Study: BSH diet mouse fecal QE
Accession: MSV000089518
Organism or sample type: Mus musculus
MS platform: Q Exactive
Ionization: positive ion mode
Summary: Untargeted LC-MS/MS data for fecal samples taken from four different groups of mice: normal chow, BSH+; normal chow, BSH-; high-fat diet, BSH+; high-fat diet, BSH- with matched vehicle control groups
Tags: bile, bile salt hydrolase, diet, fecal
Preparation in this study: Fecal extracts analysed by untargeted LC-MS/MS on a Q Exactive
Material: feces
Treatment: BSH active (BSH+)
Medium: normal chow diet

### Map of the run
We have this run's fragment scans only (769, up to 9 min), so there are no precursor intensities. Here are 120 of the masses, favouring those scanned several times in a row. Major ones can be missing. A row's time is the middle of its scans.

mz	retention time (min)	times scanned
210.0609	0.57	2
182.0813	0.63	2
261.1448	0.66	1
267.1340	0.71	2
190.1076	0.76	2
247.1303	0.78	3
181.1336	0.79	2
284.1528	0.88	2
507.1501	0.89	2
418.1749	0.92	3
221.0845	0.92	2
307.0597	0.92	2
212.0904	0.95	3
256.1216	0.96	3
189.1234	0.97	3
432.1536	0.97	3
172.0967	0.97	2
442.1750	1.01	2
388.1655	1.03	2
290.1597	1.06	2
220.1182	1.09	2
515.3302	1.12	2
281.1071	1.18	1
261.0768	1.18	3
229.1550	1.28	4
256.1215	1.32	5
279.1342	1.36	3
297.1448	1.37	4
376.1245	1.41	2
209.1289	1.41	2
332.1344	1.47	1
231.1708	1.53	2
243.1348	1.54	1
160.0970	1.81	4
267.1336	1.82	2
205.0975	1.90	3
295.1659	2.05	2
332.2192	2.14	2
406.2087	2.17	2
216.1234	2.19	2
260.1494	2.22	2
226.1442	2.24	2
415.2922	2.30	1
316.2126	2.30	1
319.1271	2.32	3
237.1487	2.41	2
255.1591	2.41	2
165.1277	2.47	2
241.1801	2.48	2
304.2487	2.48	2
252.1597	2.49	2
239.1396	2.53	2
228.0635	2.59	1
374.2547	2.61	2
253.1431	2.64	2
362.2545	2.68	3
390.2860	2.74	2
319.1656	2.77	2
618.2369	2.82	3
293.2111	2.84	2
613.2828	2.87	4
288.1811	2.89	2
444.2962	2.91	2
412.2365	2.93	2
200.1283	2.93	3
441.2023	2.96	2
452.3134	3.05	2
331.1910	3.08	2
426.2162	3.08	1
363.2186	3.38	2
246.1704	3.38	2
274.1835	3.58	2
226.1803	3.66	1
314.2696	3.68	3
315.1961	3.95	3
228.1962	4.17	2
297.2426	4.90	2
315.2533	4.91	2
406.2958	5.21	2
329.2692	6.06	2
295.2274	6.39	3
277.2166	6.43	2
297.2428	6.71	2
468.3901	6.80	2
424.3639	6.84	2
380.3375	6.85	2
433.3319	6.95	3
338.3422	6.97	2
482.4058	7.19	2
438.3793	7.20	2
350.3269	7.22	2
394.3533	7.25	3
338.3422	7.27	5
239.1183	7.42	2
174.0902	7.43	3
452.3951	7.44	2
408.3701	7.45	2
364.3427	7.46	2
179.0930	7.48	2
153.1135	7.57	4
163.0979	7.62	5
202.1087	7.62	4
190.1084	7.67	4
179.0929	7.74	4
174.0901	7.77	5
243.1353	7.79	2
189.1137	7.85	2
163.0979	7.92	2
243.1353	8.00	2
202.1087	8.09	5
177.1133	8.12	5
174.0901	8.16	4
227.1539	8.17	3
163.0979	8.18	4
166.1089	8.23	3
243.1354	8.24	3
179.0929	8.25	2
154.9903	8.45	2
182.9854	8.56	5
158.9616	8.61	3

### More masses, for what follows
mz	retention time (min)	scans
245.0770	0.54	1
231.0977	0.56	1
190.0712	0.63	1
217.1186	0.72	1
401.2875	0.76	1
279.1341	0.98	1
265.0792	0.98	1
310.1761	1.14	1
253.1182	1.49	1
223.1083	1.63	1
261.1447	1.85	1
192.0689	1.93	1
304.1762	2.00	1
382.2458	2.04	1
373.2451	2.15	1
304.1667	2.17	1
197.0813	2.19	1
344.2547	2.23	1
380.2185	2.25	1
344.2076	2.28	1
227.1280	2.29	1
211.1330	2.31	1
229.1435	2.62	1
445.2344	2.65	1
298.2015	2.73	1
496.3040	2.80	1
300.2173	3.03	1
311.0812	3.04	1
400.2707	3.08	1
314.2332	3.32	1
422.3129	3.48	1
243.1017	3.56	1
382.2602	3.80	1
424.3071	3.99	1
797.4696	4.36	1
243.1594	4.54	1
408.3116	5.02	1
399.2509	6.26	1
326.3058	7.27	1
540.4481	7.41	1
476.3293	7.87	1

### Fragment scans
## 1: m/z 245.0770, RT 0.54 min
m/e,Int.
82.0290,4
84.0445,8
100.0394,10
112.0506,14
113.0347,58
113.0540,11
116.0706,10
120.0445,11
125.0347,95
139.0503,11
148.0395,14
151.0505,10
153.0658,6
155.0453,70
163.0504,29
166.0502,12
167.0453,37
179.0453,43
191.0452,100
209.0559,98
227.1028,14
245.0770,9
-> [M+H]+ of Pseudouridine (C9H12N2O6); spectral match. OCC1OC(c2cnc(O)nc2O)C(O)C1O. Class: Nucleosides, nucleotides, and analogues / Nucleoside and nucleotide analogues.
Fragment ions: 82.0290 = C4H4NO+ | 84.0445 = C4H6NO+ | 100.0394 = C4H6NO2+ | 120.0445 = C7H6NO+ | 125.0347 = C5H5N2O2+ | 139.0503 = C6H7N2O2+ | 148.0395 = C8H6NO2+ | 151.0505 = C7H7N2O2+ (loss of C2H6O4) | 153.0658 = C7H9N2O2+ (loss of C2H4O4) | 155.0453 = C6H7N2O3+ (loss of C3H6O3) | 163.0504 = C8H7N2O2+ | 166.0502 = C8H8NO3+ (loss of CH5NO3) | 167.0453 = C7H7N2O3+ (loss of C2H6O3) | 179.0453 = C8H7N2O3+ | 191.0452 = C9H7N2O3+ (loss of 3 H2O) | 209.0559 = C9H9N2O4+ (loss of 2 H2O) | 245.0770 = C9H13N2O6+ (precursor)

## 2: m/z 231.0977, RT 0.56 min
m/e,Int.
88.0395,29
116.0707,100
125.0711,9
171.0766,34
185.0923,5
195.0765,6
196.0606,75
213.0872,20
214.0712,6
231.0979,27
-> [M+H]+ of C9H14N2O5; a weak lead is Aspartyl-proline, NC(CC(=O)O)C(=O)N1CCCC1C(=O)O or something close to it. Estimated probability 0.66. Likely class: Carboxylic acids and derivatives.
Fragment ions: 88.0395 = C3H6NO2+ | 116.0707 = C5H10NO2+ | 125.0711 = C6H9N2O+ | 171.0766 = C7H11N2O3+ (loss of C2H4O2) | 185.0923 = C8H13N2O3+ (loss of CH2O2) | 195.0765 = C9H11N2O3+ (loss of 2 H2O) | 196.0606 = C9H10NO4+ (loss of H2O + NH3) | 213.0872 = C9H13N2O4+ (loss of H2O) | 214.0712 = C9H12NO5+ (loss of NH3) | 231.0979 = C9H15N2O5+ (precursor)

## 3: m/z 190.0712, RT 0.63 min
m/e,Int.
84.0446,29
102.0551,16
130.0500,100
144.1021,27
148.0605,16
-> Level 2: N-acetyl-dl-glutamic acid | C7H11NO5 | [M+H]+ | CC(O)=NC(CCC(=O)O)C(=O)O Isomers are not excluded. (Organic acids and derivatives / Carboxylic acids and derivatives).
Fragment ions: 84.0446 = C4H6NO+ | 102.0551 = C4H8NO2+ (loss of C3H4O3) | 130.0500 = C5H8NO3+ from *CC(N=C(C)O)C(=O)O | 148.0605 = C5H10NO4+ (loss of C2H2O)

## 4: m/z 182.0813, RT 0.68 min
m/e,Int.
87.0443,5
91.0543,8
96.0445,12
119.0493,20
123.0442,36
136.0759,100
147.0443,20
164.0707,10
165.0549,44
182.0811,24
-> Putatively Tyrosine (C9H11NO3, [M+H]+): NC(Cc1ccc(O)cc1)C(=O)O Stereochemistry is not determined. Belongs to Organic acids and derivatives > Carboxylic acids and derivatives.
Fragment ions: 91.0543 = C7H7+ (loss of C2H5NO3) | 119.0493 = C8H7O+ (loss of CH5NO2) | 123.0442 = C7H7O2+ (loss of C2H5NO) | 136.0759 = C8H10NO+ (loss of CH2O2) | 147.0443 = C9H7O2+ (loss of H2O + NH3) | 165.0549 = C9H9O3+ (loss of NH3) | 182.0811 = C9H12NO3+ (precursor)

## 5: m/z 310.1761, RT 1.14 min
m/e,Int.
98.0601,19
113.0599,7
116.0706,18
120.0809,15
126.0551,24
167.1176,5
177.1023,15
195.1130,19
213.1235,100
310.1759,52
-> Likely Pro-Pro-Pro, O=C(O)C1CCCN1C(=O)C1CCCN1C(=O)C1CCCN1 or a close isomer (C15H23N3O4, [M+H]+). Estimated probability 0.74.
Fragment ions: 98.0601 = C5H8NO+ | 113.0599 = C6H9O2+ | 116.0706 = C5H10NO2+ | 120.0809 = C8H10N+ | 126.0551 = C6H8NO2+ | 167.1176 = C9H15N2O+ | 177.1023 = C10H13N2O+ | 195.1130 = C10H15N2O2+ | 213.1235 = C10H17N2O3+ (loss of C5H7NO) | 310.1759 = C15H24N3O4+ (precursor)

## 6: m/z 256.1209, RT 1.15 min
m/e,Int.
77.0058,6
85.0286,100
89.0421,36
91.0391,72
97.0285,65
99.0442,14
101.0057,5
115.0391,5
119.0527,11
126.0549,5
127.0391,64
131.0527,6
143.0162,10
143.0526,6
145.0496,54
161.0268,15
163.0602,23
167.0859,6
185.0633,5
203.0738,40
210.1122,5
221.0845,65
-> [M+NH4]+ of C9H18O5S; best candidate, uncertain: IPTG, CC(C)SC1OC(CO)C(O)C(O)C1O. Estimated probability 0.59. Likely class: Organooxygen compounds.
Fragment ions: 77.0058 = C2H5OS+ | 85.0286 = C4H5O2+ | 89.0421 = C4H9S+ | 91.0391 = C3H7O3+ | 97.0285 = C5H5O2+ | 99.0442 = C5H7O2+ | 101.0057 = C4H5OS+ | 115.0391 = C5H7O3+ | 119.0527 = C5H11OS+ | 127.0391 = C6H7O3+ | 131.0527 = C6H11OS+ | 143.0162 = C6H7O2S+ | 143.0526 = C7H11OS+ | 145.0496 = C6H9O4+ | 161.0268 = C6H9O3S+ | 163.0602 = C6H11O5+ | 185.0633 = C9H13O2S+ | 203.0738 = C9H15O3S+ (loss of 2 H2O + NH3) | 221.0845 = C9H17O4S+ (loss of H2O + NH3)
Possible structures for C9H18O5S [M+NH4]+ (probability): IPTG, CC(C)SC1OC(CO)C(O)C(O)C1O 0.59 | 2-(hydroxymethyl)-6-propylsulfanyloxane-3,4,5-triol, CCCSC1OC(CO)C(O)C(O)C1O 0.11 | CC(C)SC1OC(C(O)CO)C(O)C1O 0.04 | CCCSC1OC(C(O)CO)C(O)C1O 0.03 | other 0.23

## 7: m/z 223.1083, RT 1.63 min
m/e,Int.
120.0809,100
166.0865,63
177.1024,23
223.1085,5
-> Glycyl-L-phenylalanine, C11H14N2O3, [M+H]+, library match (level 2). SMILES NCC(=O)NC(Cc1ccccc1)C(=O)O. (Carboxylic acids and derivatives).
Fragment ions: 120.0809 = C8H10N+ phenylalanine immonium | 166.0865 = C9H12NO2+ from *NC(Cc1ccccc1)C(=O)O | 177.1024 = C10H13N2O+ (loss of CH2O2) | 223.1085 = C11H15N2O3+ (precursor)

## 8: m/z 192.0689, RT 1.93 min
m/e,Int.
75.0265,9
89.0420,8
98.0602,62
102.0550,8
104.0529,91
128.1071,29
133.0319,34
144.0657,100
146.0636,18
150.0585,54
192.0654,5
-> Neutral formula C7H13NO3S ([M+H]+); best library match N-acetyl-dl-methionine, SMILES OC(C)=NC(CCSC)C(=O)O. The spectrum does not separate it from CCCC(=O)NC(CS)C(=O)O. (Organic acids and derivatives > Carboxylic acids and derivatives).
Fragment ions: 98.0602 = C5H8NO+ (loss of C2H6O2S) | 102.0550 = C4H8NO2+ (loss of C3H6OS) | 104.0529 = C4H10NS+ (loss of C3H4O3) | 133.0319 = C5H9O2S+ (loss of C2H5NO) | 144.0657 = C6H10NO3+ (loss of CH4S) | 146.0636 = C6H12NOS+ (loss of CH2O2) | 150.0585 = C5H12NO2S+ (loss of C2H2O)

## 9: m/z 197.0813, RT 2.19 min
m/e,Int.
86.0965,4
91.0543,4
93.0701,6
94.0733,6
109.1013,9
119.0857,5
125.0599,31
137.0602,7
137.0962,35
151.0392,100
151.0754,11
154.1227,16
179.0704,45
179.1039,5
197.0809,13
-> [M+H]+ of C10H12O4; best candidate, uncertain: beta-Hydroxypropiovanillone, COc1cc(C(=O)CCO)ccc1O. Estimated probability 0.55. Likely class: Organooxygen compounds.
Fragment ions: 91.0543 = C7H7+ | 93.0701 = C7H9+ | 109.1013 = C8H13+ (loss of C2O4) | 119.0857 = C9H11+ (loss of CH2O4) | 125.0599 = C7H9O2+ (loss of C3H4O2) | 137.0602 = C8H9O2+ (loss of C2H4O2) | 151.0392 = C8H7O3+ (loss of C2H6O) | 151.0754 = C9H11O2+ (loss of CH2O2) | 179.0704 = C10H11O3+ (loss of H2O) | 197.0809 = C10H13O4+ (precursor)
Possible structures for C10H12O4 [M+H]+ (probability): beta-Hydroxypropiovanillone, COc1cc(C(=O)CCO)ccc1O 0.55 | 3-hydroxy-1-(3-hydroxy-4-methoxyphenyl)propan-1-one, COc1ccc(C(=O)CCO)cc1O 0.03 | other 0.42

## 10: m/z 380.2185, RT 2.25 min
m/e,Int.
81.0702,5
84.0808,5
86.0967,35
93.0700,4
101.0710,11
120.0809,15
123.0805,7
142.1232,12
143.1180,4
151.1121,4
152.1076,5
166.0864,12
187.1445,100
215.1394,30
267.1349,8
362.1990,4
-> [M+H]+ of C19H29N3O5; a weak lead is Thr-Ile-Phe, CCC(C)C(NC(=O)C(N)C(C)O)C(=O)NC(Cc1ccccc1)C(=O)O or something close to it. Estimated probability 0.52. Likely class: Polypeptides.
Fragment ions: 81.0702 = C6H9+ | 84.0808 = C5H10N+ | 86.0967 = C5H12N+ | 93.0700 = C7H9+ | 101.0710 = C4H9N2O+ | 120.0809 = C8H10N+ | 123.0805 = C8H11O+ | 142.1232 = C8H16NO+ | 143.1180 = C7H15N2O+ | 151.1121 = C10H15O+ | 152.1076 = C9H14NO+ | 166.0864 = C9H12NO2+ | 187.1445 = C9H19N2O2+ | 215.1394 = C10H19N2O3+ | 267.1349 = C13H19N2O4+
Possible structures for C19H29N3O5 [M+H]+ (probability): Thr-Ile-Phe, CCC(C)C(NC(=O)C(N)C(C)O)C(=O)NC(Cc1ccccc1)C(=O)O 0.44 | Thr-Leu-Phe, CC(C)CC(NC(=O)C(N)C(C)O)C(=O)NC(Cc1ccccc1)C(=O)O 0.07 | other 0.49

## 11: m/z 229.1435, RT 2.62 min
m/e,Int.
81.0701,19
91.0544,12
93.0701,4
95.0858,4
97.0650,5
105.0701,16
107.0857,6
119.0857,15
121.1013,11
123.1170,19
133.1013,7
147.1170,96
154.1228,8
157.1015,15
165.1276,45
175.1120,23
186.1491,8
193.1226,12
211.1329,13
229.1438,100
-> Tentative: FA 12:2;O2 (C12H20O4, [M+H]+). Only the carbons, unsaturation and extra oxygens of the chain are known. Belongs to fatty acid.
Fragment ions: 81.0701 = C6H9+ | 91.0544 = C7H7+ | 93.0701 = C7H9+ | 95.0858 = C7H11+ | 97.0650 = C6H9O+ | 105.0701 = C8H9+ | 107.0857 = C8H11+ | 119.0857 = C9H11+ | 121.1013 = C9H13+ | 123.1170 = C9H15+ | 133.1013 = C10H13+ | 147.1170 = C11H15+ | 157.1015 = C12H13+ | 165.1276 = C11H17O+ (loss of CH2O2 + H2O) | 175.1120 = C12H15O+ (loss of 3 H2O) | 193.1226 = C12H17O2+ (loss of 2 H2O) | 229.1438 = C12H21O4+ (precursor)

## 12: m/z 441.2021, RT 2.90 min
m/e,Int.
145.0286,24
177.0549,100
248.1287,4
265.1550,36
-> Level 2: Diferuloyl putrescine | C24H28N2O6 | [M+H]+ | N(CCCCNC(=O)C=Cc1ccc(O)c(OC)c1)C(=O)C=Cc1ccc(O)c(OC)c1. Class: Benzenoids / Phenols.
Fragment ions: 145.0286 = C9H5O2+ | 177.0549 = C10H9O3+ feruloyl acylium | 248.1287 = C14H18NO3+ from *CCCCNC(=O)C=Cc1ccc(O)c(OC)c1 | 265.1550 = C14H21N2O3+ from *NCCCCNC(=O)C=Cc1ccc(O)c(OC)c1

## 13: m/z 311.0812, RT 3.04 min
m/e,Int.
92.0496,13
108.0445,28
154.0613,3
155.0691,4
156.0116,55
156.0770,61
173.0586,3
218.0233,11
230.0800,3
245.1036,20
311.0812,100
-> Neutral formula C12H14N4O4S ([M+H]+); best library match Sulfadimethoxine, SMILES COc1cc(NS(=O)(=O)c2ccc(N)cc2)nc(OC)n1. (Benzenoids / Benzene and substituted derivatives).
Fragment ions: 92.0496 = C6H6N+ from *c1ccc(N)cc1 | 108.0445 = C6H6NO+ | 154.0613 = C6H8N3O2+ from *Nc1cc(OC)nc(OC)n1 | 156.0116 = C6H6NO2S+ from *S(=O)(=O)c1ccc(N)cc1 | 156.0770 = C6H10N3O2+ from *Nc1cc(OC)nc(OC)n1 | 218.0233 = C6H8N3O4S+ from *S(=O)(=O)Nc1cc(OC)nc(OC)n1 | 245.1036 = C12H13N4O2+ (loss of H2O2S) | 311.0812 = C12H15N4O4S+ (precursor)

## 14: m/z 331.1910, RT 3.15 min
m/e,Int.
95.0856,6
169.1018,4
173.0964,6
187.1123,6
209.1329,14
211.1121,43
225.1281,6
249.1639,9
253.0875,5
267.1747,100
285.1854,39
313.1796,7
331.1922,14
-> [M+H]+ of C20H26O4; a weak lead is 15-Hydroxy-7-oxodehydroabietic acid, CC(C)(O)c1ccc2c(c1)C(=O)CC1C(C)(C(=O)O)CCCC21C or something close to it. Estimated probability 0.67. Likely class: Prenol lipids.
Fragment ions: 95.0856 = C7H11+ | 169.1018 = C13H13+ | 173.0964 = C12H13O+ | 187.1123 = C13H15O+ | 209.1329 = C16H17+ | 211.1121 = C15H15O+ | 225.1281 = C16H17O+ | 249.1639 = C19H21+ | 267.1747 = C19H23O+ (loss of CH2O2 + H2O) | 285.1854 = C19H25O2+ (loss of CH2O2) | 313.1796 = C20H25O3+ (loss of H2O) | 331.1922 = C20H27O4+ (precursor)
Possible structures for C20H26O4 [M+H]+ (probability): 15-Hydroxy-7-oxodehydroabietic acid, CC(C)(O)c1ccc2c(c1)C(=O)CC1C(C)(C(=O)O)CCCC21C 0.24 | C=C(CO)c1ccc2c(c1)C(O)CC1C(C)(C(=O)O)CCCC21C 0.12 | other 0.64

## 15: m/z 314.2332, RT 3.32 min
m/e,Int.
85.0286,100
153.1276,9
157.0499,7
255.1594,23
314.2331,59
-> [M+H]+ of CAR 10:1, C17H31NO4 (rule-based lipid annotation).
Fragment ions: 85.0286 = C4H5O2+ | 153.1276 = C10H17O+ | 157.0499 = C7H9O4+ | 255.1594 = C14H23O4+ (loss of C3H9N) | 314.2331 = C17H32NO4+ (precursor)

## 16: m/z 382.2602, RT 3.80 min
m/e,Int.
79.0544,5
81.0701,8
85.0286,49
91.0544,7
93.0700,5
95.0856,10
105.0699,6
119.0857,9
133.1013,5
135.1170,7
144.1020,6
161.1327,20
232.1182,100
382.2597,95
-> Level 3: CAR 14:3;O | C21H35NO5 | [M+H]+.
Fragment ions: 79.0544 = C6H7+ | 81.0701 = C6H9+ | 85.0286 = C4H5O2+ | 91.0544 = C7H7+ | 93.0700 = C7H9+ | 95.0856 = C7H11+ | 105.0699 = C8H9+ | 119.0857 = C9H11+ | 133.1013 = C10H13+ | 135.1170 = C10H15+ | 144.1020 = C7H14NO2+ | 161.1327 = C12H17+ | 232.1182 = C10H18NO5+ | 382.2597 = C21H36NO5+ (precursor)

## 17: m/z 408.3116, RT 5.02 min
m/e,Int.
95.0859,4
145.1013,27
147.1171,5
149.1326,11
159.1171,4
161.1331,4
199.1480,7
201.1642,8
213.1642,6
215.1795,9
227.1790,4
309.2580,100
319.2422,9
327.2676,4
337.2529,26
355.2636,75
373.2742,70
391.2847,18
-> Tentative: 12-Ketolithocholic acid (C24H38O4, [M+NH4]+), CC(CCC(=O)O)C1CCC2C3CCC4CC(O)CCC4(C)C3CC(=O)C12C, or a close isomer. Class: Steroids and steroid derivatives.
Fragment ions: 95.0859 = C7H11+ | 145.1013 = C11H13+ | 147.1171 = C11H15+ | 149.1326 = C11H17+ | 159.1171 = C12H15+ | 161.1331 = C12H17+ | 199.1480 = C15H19+ | 201.1642 = C15H21+ | 213.1642 = C16H21+ | 215.1795 = C16H23+ | 309.2580 = C23H33+ | 337.2529 = C24H33O+ | 355.2636 = C24H35O2+ (loss of 2 H2O + NH3) | 373.2742 = C24H37O3+ (loss of H2O + NH3) | 391.2847 = C24H39O4+ (loss of NH3)

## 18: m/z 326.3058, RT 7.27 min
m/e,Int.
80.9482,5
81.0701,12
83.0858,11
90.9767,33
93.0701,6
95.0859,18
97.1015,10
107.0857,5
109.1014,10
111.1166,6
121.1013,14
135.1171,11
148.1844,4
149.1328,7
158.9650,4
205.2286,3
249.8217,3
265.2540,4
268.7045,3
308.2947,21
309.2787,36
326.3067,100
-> A weak lead: NAE 18:1, C20H39NO2, [M+H]+. Estimated probability 0.51.
Fragment ions: 81.0701 = C6H9+ | 83.0858 = C6H11+ | 93.0701 = C7H9+ | 95.0859 = C7H11+ | 97.1015 = C7H13+ | 107.0857 = C8H11+ | 109.1014 = C8H13+ | 111.1166 = C8H15+ | 121.1013 = C9H13+ | 135.1171 = C10H15+ | 149.1328 = C11H17+ | 265.2540 = C18H33O+ (loss of C2H7NO) | 308.2947 = C20H38NO+ (loss of H2O) | 309.2787 = C20H37O2+ (loss of NH3) | 326.3067 = C20H40NO2+ (precursor)

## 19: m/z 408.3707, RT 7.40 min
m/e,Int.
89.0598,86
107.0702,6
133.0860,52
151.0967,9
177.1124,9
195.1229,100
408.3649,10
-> [M+NH4]+ of C22H46O5; a weak lead is 2-[2-[2-(2-tetradecoxyethoxy)ethoxy]ethoxy]ethanol, CCCCCCCCCCCCCCOCCOCCOCCOCCO or something close to it. Estimated probability 0.65. Likely class: Organooxygen compounds.
Fragment ions: 107.0702 = C4H11O3+ | 151.0967 = C6H15O4+ | 195.1229 = C8H19O5+ | 408.3649 = C22H50NO5+ (precursor)

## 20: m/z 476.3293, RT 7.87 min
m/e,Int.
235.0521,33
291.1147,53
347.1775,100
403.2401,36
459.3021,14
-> [M+NH4]+ of C28H43O3P; best candidate, uncertain: bis(2,4-ditert-butylphenyl) hydrogen phosphite, CC(C)(C)c1ccc(OP(O)Oc2ccc(C(C)(C)C)cc2C(C)(C)C)c(C(C)(C)C)c1. Estimated probability 0.57. Likely class: Benzene and substituted derivatives.
Fragment ions: 235.0521 = C12H12O3P+ | 291.1147 = C16H20O3P+ | 347.1775 = C20H28O3P+ | 403.2401 = C24H36O3P+ (loss of C4H11N) | 459.3021 = C28H44O3P+ (loss of NH3)
Possible structures for C28H43O3P [M+NH4]+ (probability): bis(2,4-ditert-butylphenyl) hydrogen phosphite, CC(C)(C)c1ccc(OP(O)Oc2ccc(C(C)(C)C)cc2C(C)(C)C)c(C(C)(C)C)c1 0.57 | other 0.43

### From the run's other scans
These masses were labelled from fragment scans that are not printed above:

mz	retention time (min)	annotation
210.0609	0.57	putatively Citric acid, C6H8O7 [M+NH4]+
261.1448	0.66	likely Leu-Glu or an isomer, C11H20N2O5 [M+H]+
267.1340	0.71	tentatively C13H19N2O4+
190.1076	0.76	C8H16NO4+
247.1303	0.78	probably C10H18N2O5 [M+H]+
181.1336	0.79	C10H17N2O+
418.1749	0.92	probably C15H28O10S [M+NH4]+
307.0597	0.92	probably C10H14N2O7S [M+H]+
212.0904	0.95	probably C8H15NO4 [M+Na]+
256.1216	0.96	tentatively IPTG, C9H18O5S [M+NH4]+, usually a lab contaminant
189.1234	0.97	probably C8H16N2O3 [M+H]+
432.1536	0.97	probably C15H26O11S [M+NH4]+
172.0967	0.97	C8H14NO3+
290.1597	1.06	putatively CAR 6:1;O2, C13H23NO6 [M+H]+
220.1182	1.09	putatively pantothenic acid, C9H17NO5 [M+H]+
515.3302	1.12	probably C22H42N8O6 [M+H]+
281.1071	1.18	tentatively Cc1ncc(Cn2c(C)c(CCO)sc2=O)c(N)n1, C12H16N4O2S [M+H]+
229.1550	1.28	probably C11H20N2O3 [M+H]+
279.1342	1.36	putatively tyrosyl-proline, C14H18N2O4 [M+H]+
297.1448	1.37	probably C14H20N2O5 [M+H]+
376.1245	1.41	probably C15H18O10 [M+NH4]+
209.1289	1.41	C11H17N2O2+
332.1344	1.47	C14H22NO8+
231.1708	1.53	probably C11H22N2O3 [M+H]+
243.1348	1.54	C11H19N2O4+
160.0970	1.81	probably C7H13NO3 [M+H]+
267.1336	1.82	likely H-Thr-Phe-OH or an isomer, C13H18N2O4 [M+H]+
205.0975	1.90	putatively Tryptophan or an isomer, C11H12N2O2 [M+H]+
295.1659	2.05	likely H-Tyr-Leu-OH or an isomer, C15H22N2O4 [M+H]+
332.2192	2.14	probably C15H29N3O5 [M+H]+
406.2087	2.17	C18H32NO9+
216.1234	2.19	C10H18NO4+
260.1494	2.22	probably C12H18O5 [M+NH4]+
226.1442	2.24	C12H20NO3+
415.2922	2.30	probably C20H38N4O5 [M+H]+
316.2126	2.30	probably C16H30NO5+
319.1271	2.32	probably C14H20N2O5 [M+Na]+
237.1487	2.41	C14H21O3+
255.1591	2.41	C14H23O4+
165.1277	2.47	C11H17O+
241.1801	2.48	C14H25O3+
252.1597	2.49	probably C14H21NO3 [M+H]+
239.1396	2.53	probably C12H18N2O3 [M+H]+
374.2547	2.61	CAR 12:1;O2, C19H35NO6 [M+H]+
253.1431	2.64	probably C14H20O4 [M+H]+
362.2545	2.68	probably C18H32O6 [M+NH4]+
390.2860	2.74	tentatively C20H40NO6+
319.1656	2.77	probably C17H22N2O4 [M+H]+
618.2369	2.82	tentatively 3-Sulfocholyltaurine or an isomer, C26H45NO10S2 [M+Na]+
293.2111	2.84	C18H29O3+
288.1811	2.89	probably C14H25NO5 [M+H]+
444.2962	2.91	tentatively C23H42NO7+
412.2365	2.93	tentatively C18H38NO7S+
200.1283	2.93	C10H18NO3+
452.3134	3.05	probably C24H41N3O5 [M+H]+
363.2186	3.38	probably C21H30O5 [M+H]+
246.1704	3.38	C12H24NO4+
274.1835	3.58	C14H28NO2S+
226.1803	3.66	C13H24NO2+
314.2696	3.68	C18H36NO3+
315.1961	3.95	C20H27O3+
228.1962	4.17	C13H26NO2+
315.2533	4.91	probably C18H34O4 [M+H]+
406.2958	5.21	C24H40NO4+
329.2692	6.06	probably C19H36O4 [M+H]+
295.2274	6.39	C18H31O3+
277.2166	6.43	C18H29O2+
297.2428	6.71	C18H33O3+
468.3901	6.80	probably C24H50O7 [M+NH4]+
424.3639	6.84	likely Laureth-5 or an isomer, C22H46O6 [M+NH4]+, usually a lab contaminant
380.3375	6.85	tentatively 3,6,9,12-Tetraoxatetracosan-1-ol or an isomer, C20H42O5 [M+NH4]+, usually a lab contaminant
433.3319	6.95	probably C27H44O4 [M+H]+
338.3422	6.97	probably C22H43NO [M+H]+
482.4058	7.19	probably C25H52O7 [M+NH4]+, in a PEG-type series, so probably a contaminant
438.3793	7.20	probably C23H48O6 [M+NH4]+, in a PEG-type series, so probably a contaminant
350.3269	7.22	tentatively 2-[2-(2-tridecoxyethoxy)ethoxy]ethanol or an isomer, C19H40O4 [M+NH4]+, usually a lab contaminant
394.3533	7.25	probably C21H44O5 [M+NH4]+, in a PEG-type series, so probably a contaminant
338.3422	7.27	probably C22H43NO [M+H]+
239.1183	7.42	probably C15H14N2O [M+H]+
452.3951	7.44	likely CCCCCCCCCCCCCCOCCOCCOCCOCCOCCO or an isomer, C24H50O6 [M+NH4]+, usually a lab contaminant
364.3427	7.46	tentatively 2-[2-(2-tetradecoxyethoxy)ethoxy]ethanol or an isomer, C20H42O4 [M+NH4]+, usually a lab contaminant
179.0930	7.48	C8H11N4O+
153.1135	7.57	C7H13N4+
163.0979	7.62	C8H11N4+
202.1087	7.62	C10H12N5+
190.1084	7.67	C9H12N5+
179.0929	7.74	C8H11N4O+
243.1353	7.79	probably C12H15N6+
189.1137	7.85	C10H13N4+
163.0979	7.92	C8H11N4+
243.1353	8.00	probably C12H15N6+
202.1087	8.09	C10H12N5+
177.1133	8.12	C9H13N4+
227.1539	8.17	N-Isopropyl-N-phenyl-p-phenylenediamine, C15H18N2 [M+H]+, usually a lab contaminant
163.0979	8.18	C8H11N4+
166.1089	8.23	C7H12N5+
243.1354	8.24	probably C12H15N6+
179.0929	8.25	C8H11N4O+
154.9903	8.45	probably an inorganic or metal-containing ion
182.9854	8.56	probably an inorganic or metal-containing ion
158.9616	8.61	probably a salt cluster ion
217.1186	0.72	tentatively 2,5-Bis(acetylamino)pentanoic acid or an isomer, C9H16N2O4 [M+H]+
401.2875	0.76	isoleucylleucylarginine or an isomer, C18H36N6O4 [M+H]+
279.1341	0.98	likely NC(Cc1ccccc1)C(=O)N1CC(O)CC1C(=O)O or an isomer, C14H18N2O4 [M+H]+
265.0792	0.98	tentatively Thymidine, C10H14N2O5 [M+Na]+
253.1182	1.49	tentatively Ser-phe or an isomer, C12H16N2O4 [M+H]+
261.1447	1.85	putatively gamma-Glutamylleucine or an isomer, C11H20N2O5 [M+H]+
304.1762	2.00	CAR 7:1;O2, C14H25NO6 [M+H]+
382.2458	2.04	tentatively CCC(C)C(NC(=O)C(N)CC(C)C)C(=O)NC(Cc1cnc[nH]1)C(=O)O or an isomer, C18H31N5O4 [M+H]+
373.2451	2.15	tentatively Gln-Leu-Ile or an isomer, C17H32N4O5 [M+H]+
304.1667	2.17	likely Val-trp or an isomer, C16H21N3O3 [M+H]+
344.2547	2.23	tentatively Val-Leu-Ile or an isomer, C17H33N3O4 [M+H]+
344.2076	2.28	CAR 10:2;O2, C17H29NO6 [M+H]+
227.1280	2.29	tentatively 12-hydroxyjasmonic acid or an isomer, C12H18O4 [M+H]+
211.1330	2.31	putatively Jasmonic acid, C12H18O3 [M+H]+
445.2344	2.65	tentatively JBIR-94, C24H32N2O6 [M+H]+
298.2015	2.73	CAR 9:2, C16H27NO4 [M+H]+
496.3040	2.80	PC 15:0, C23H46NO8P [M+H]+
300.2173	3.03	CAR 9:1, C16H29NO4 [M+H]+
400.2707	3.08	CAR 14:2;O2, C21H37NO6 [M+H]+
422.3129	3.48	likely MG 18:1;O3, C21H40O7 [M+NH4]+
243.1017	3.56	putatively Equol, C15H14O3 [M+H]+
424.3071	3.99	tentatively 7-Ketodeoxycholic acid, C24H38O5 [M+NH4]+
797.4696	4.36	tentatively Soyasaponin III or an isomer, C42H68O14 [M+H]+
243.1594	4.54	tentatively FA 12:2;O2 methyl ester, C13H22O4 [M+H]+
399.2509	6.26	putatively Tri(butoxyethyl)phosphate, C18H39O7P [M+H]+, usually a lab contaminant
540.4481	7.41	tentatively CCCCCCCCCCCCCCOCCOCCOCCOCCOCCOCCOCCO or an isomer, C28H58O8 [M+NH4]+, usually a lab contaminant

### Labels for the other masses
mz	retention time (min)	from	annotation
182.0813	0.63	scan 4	putatively Tyrosine, C9H11NO3 [M+H]+
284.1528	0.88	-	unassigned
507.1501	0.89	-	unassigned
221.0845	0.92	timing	probably [M+H-H2O]+ of the molecule that gives 256.1216 (tentatively IPTG), usually a lab contaminant
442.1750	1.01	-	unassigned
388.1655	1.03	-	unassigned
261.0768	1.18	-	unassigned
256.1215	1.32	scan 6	tentatively IPTG, C9H18O5S [M+NH4]+, usually a lab contaminant
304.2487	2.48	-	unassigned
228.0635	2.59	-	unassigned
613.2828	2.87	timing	probably [M+NH4]+ of the molecule that gives 618.2369 (tentatively 3-Sulfocholyltaurine or an isomer)
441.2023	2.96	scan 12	putatively Diferuloyl putrescine, C24H28N2O6 [M+H]+
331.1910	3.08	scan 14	tentatively 15-Hydroxy-7-oxodehydroabietic acid or an isomer, C20H26O4 [M+H]+
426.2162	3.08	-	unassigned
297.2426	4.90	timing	probably [M+H-H2O]+ of the molecule that gives 315.2533 (C18H34O4)
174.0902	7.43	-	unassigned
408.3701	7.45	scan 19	tentatively 2-[2-[2-(2-tetradecoxyethoxy)ethoxy]ethoxy]ethanol or an isomer, C22H46O5 [M+NH4]+, usually a lab contaminant
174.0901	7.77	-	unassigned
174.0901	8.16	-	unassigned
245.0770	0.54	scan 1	putatively Pseudouridine, C9H12N2O6 [M+H]+
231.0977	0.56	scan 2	tentatively Aspartyl-proline or an isomer, C9H14N2O5 [M+H]+
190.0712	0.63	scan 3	putatively N-acetyl-dl-glutamic acid, C7H11NO5 [M+H]+
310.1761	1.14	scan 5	likely Pro-Pro-Pro or an isomer, C15H23N3O4 [M+H]+
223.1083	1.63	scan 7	putatively Glycyl-L-phenylalanine, C11H14N2O3 [M+H]+
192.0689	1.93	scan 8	putatively N-acetyl-dl-methionine or an isomer, C7H13NO3S [M+H]+
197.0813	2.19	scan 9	tentatively beta-Hydroxypropiovanillone, C10H12O4 [M+H]+
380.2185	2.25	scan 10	tentatively Thr-Ile-Phe or an isomer, C19H29N3O5 [M+H]+
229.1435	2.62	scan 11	tentatively FA 12:2;O2 or an isomer, C12H20O4 [M+H]+
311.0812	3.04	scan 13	putatively Sulfadimethoxine, C12H14N4O4S [M+H]+, often an added standard
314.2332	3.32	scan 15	CAR 10:1, C17H31NO4 [M+H]+
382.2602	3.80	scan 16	CAR 14:3;O, C21H35NO5 [M+H]+
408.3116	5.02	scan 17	tentatively 12-Ketolithocholic acid or an isomer, C24H38O4 [M+NH4]+
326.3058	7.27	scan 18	tentatively NAE 18:1, C20H39NO2 [M+H]+
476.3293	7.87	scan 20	tentatively bis(2,4-ditert-butylphenyl) hydrogen phosphite, C28H43O3P [M+NH4]+, usually a lab contaminant

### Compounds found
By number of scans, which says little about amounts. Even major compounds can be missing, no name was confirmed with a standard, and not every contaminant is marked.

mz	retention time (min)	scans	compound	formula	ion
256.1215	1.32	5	tentatively IPTG, usually a lab contaminant	C9H18O5S	[M+NH4]+
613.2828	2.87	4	tentatively 3-Sulfocholyltaurine or an isomer	C26H45NO10S2	probably [M+NH4]+
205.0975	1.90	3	putatively Tryptophan or an isomer	C11H12N2O2	[M+H]+
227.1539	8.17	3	N-Isopropyl-N-phenyl-p-phenylenediamine, usually a lab contaminant	C15H18N2	[M+H]+
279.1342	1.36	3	putatively tyrosyl-proline	C14H18N2O4	[M+H]+
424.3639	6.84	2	likely Laureth-5 or an isomer, usually a lab contaminant	C22H46O6	[M+NH4]+
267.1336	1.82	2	likely H-Thr-Phe-OH or an isomer	C13H18N2O4	[M+H]+
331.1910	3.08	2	tentatively 15-Hydroxy-7-oxodehydroabietic acid or an isomer	C20H26O4	[M+H]+
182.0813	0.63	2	putatively Tyrosine	C9H11NO3	[M+H]+
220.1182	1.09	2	putatively pantothenic acid	C9H17NO5	[M+H]+
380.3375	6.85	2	tentatively 3,6,9,12-Tetraoxatetracosan-1-ol or an isomer, usually a lab contaminant	C20H42O5	[M+NH4]+
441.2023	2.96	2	putatively Diferuloyl putrescine	C24H28N2O6	[M+H]+
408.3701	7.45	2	tentatively 2-[2-[2-(2-tetradecoxyethoxy)ethoxy]ethoxy]ethanol or an isomer, usually a lab contaminant	C22H46O5	[M+NH4]+
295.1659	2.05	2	likely H-Tyr-Leu-OH or an isomer	C15H22N2O4	[M+H]+
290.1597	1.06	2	putatively CAR 6:1;O2	C13H23NO6	[M+H]+
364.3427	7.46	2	tentatively 2-[2-(2-tetradecoxyethoxy)ethoxy]ethanol or an isomer, usually a lab contaminant	C20H42O4	[M+NH4]+
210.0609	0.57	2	putatively Citric acid	C6H8O7	[M+NH4]+
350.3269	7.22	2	tentatively 2-[2-(2-tridecoxyethoxy)ethoxy]ethanol or an isomer, usually a lab contaminant	C19H40O4	[M+NH4]+
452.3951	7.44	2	likely CCCCCCCCCCCCCCOCCOCCOCCOCCOCCO or an isomer, usually a lab contaminant	C24H50O6	[M+NH4]+
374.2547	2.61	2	CAR 12:1;O2	C19H35NO6	[M+H]+
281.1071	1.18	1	tentatively Cc1ncc(Cn2c(C)c(CCO)sc2=O)c(N)n1	C12H16N4O2S	[M+H]+
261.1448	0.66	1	likely Leu-Glu or an isomer	C11H20N2O5	[M+H]+
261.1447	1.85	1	putatively gamma-Glutamylleucine or an isomer	C11H20N2O5	[M+H]+
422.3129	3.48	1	likely MG 18:1;O3	C21H40O7	[M+NH4]+
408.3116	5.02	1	tentatively 12-Ketolithocholic acid or an isomer	C24H38O4	[M+NH4]+
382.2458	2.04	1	tentatively CCC(C)C(NC(=O)C(N)CC(C)C)C(=O)NC(Cc1cnc[nH]1)C(=O)O or an isomer	C18H31N5O4	[M+H]+
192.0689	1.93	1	putatively N-acetyl-dl-methionine or an isomer	C7H13NO3S	[M+H]+
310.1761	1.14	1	likely Pro-Pro-Pro or an isomer	C15H23N3O4	[M+H]+
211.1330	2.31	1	putatively Jasmonic acid	C12H18O3	[M+H]+
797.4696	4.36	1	tentatively Soyasaponin III or an isomer	C42H68O14	[M+H]+
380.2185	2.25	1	tentatively Thr-Ile-Phe or an isomer	C19H29N3O5	[M+H]+
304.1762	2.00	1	CAR 7:1;O2	C14H25NO6	[M+H]+
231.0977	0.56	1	tentatively Aspartyl-proline or an isomer	C9H14N2O5	[M+H]+
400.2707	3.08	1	CAR 14:2;O2	C21H37NO6	[M+H]+
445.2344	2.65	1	tentatively JBIR-94	C24H32N2O6	[M+H]+
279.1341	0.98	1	likely NC(Cc1ccccc1)C(=O)N1CC(O)CC1C(=O)O or an isomer	C14H18N2O4	[M+H]+
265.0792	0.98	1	tentatively Thymidine	C10H14N2O5	[M+Na]+
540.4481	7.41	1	tentatively CCCCCCCCCCCCCCOCCOCCOCCOCCOCCOCCOCCO or an isomer, usually a lab contaminant	C28H58O8	[M+NH4]+
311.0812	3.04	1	putatively Sulfadimethoxine, often an added standard	C12H14N4O4S	[M+H]+
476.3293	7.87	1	tentatively bis(2,4-ditert-butylphenyl) hydrogen phosphite, usually a lab contaminant	C28H43O3P	[M+NH4]+
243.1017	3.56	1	putatively Equol	C15H14O3	[M+H]+
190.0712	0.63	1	putatively N-acetyl-dl-glutamic acid	C7H11NO5	[M+H]+
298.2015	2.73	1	CAR 9:2	C16H27NO4	[M+H]+
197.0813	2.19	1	tentatively beta-Hydroxypropiovanillone	C10H12O4	[M+H]+
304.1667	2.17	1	likely Val-trp or an isomer	C16H21N3O3	[M+H]+
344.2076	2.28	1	CAR 10:2;O2	C17H29NO6	[M+H]+
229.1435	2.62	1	tentatively FA 12:2;O2 or an isomer	C12H20O4	[M+H]+
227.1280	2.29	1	tentatively 12-hydroxyjasmonic acid or an isomer	C12H18O4	[M+H]+
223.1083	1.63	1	putatively Glycyl-L-phenylalanine	C11H14N2O3	[M+H]+
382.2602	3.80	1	CAR 14:3;O	C21H35NO5	[M+H]+
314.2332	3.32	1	CAR 10:1	C17H31NO4	[M+H]+
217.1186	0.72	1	tentatively 2,5-Bis(acetylamino)pentanoic acid or an isomer	C9H16N2O4	[M+H]+
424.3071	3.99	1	tentatively 7-Ketodeoxycholic acid	C24H38O5	[M+NH4]+
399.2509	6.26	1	putatively Tri(butoxyethyl)phosphate, usually a lab contaminant	C18H39O7P	[M+H]+
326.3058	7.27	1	tentatively NAE 18:1	C20H39NO2	[M+H]+
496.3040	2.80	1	PC 15:0	C23H46NO8P	[M+H]+
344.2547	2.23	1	tentatively Val-Leu-Ile or an isomer	C17H33N3O4	[M+H]+
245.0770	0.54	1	putatively Pseudouridine	C9H12N2O6	[M+H]+
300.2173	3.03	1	CAR 9:1	C16H29NO4	[M+H]+
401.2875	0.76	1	isoleucylleucylarginine or an isomer	C18H36N6O4	[M+H]+
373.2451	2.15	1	tentatively Gln-Leu-Ile or an isomer	C17H32N4O5	[M+H]+
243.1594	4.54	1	tentatively FA 12:2;O2 methyl ester	C13H22O4	[M+H]+
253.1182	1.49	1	tentatively Ser-phe or an isomer	C12H16N2O4	[M+H]+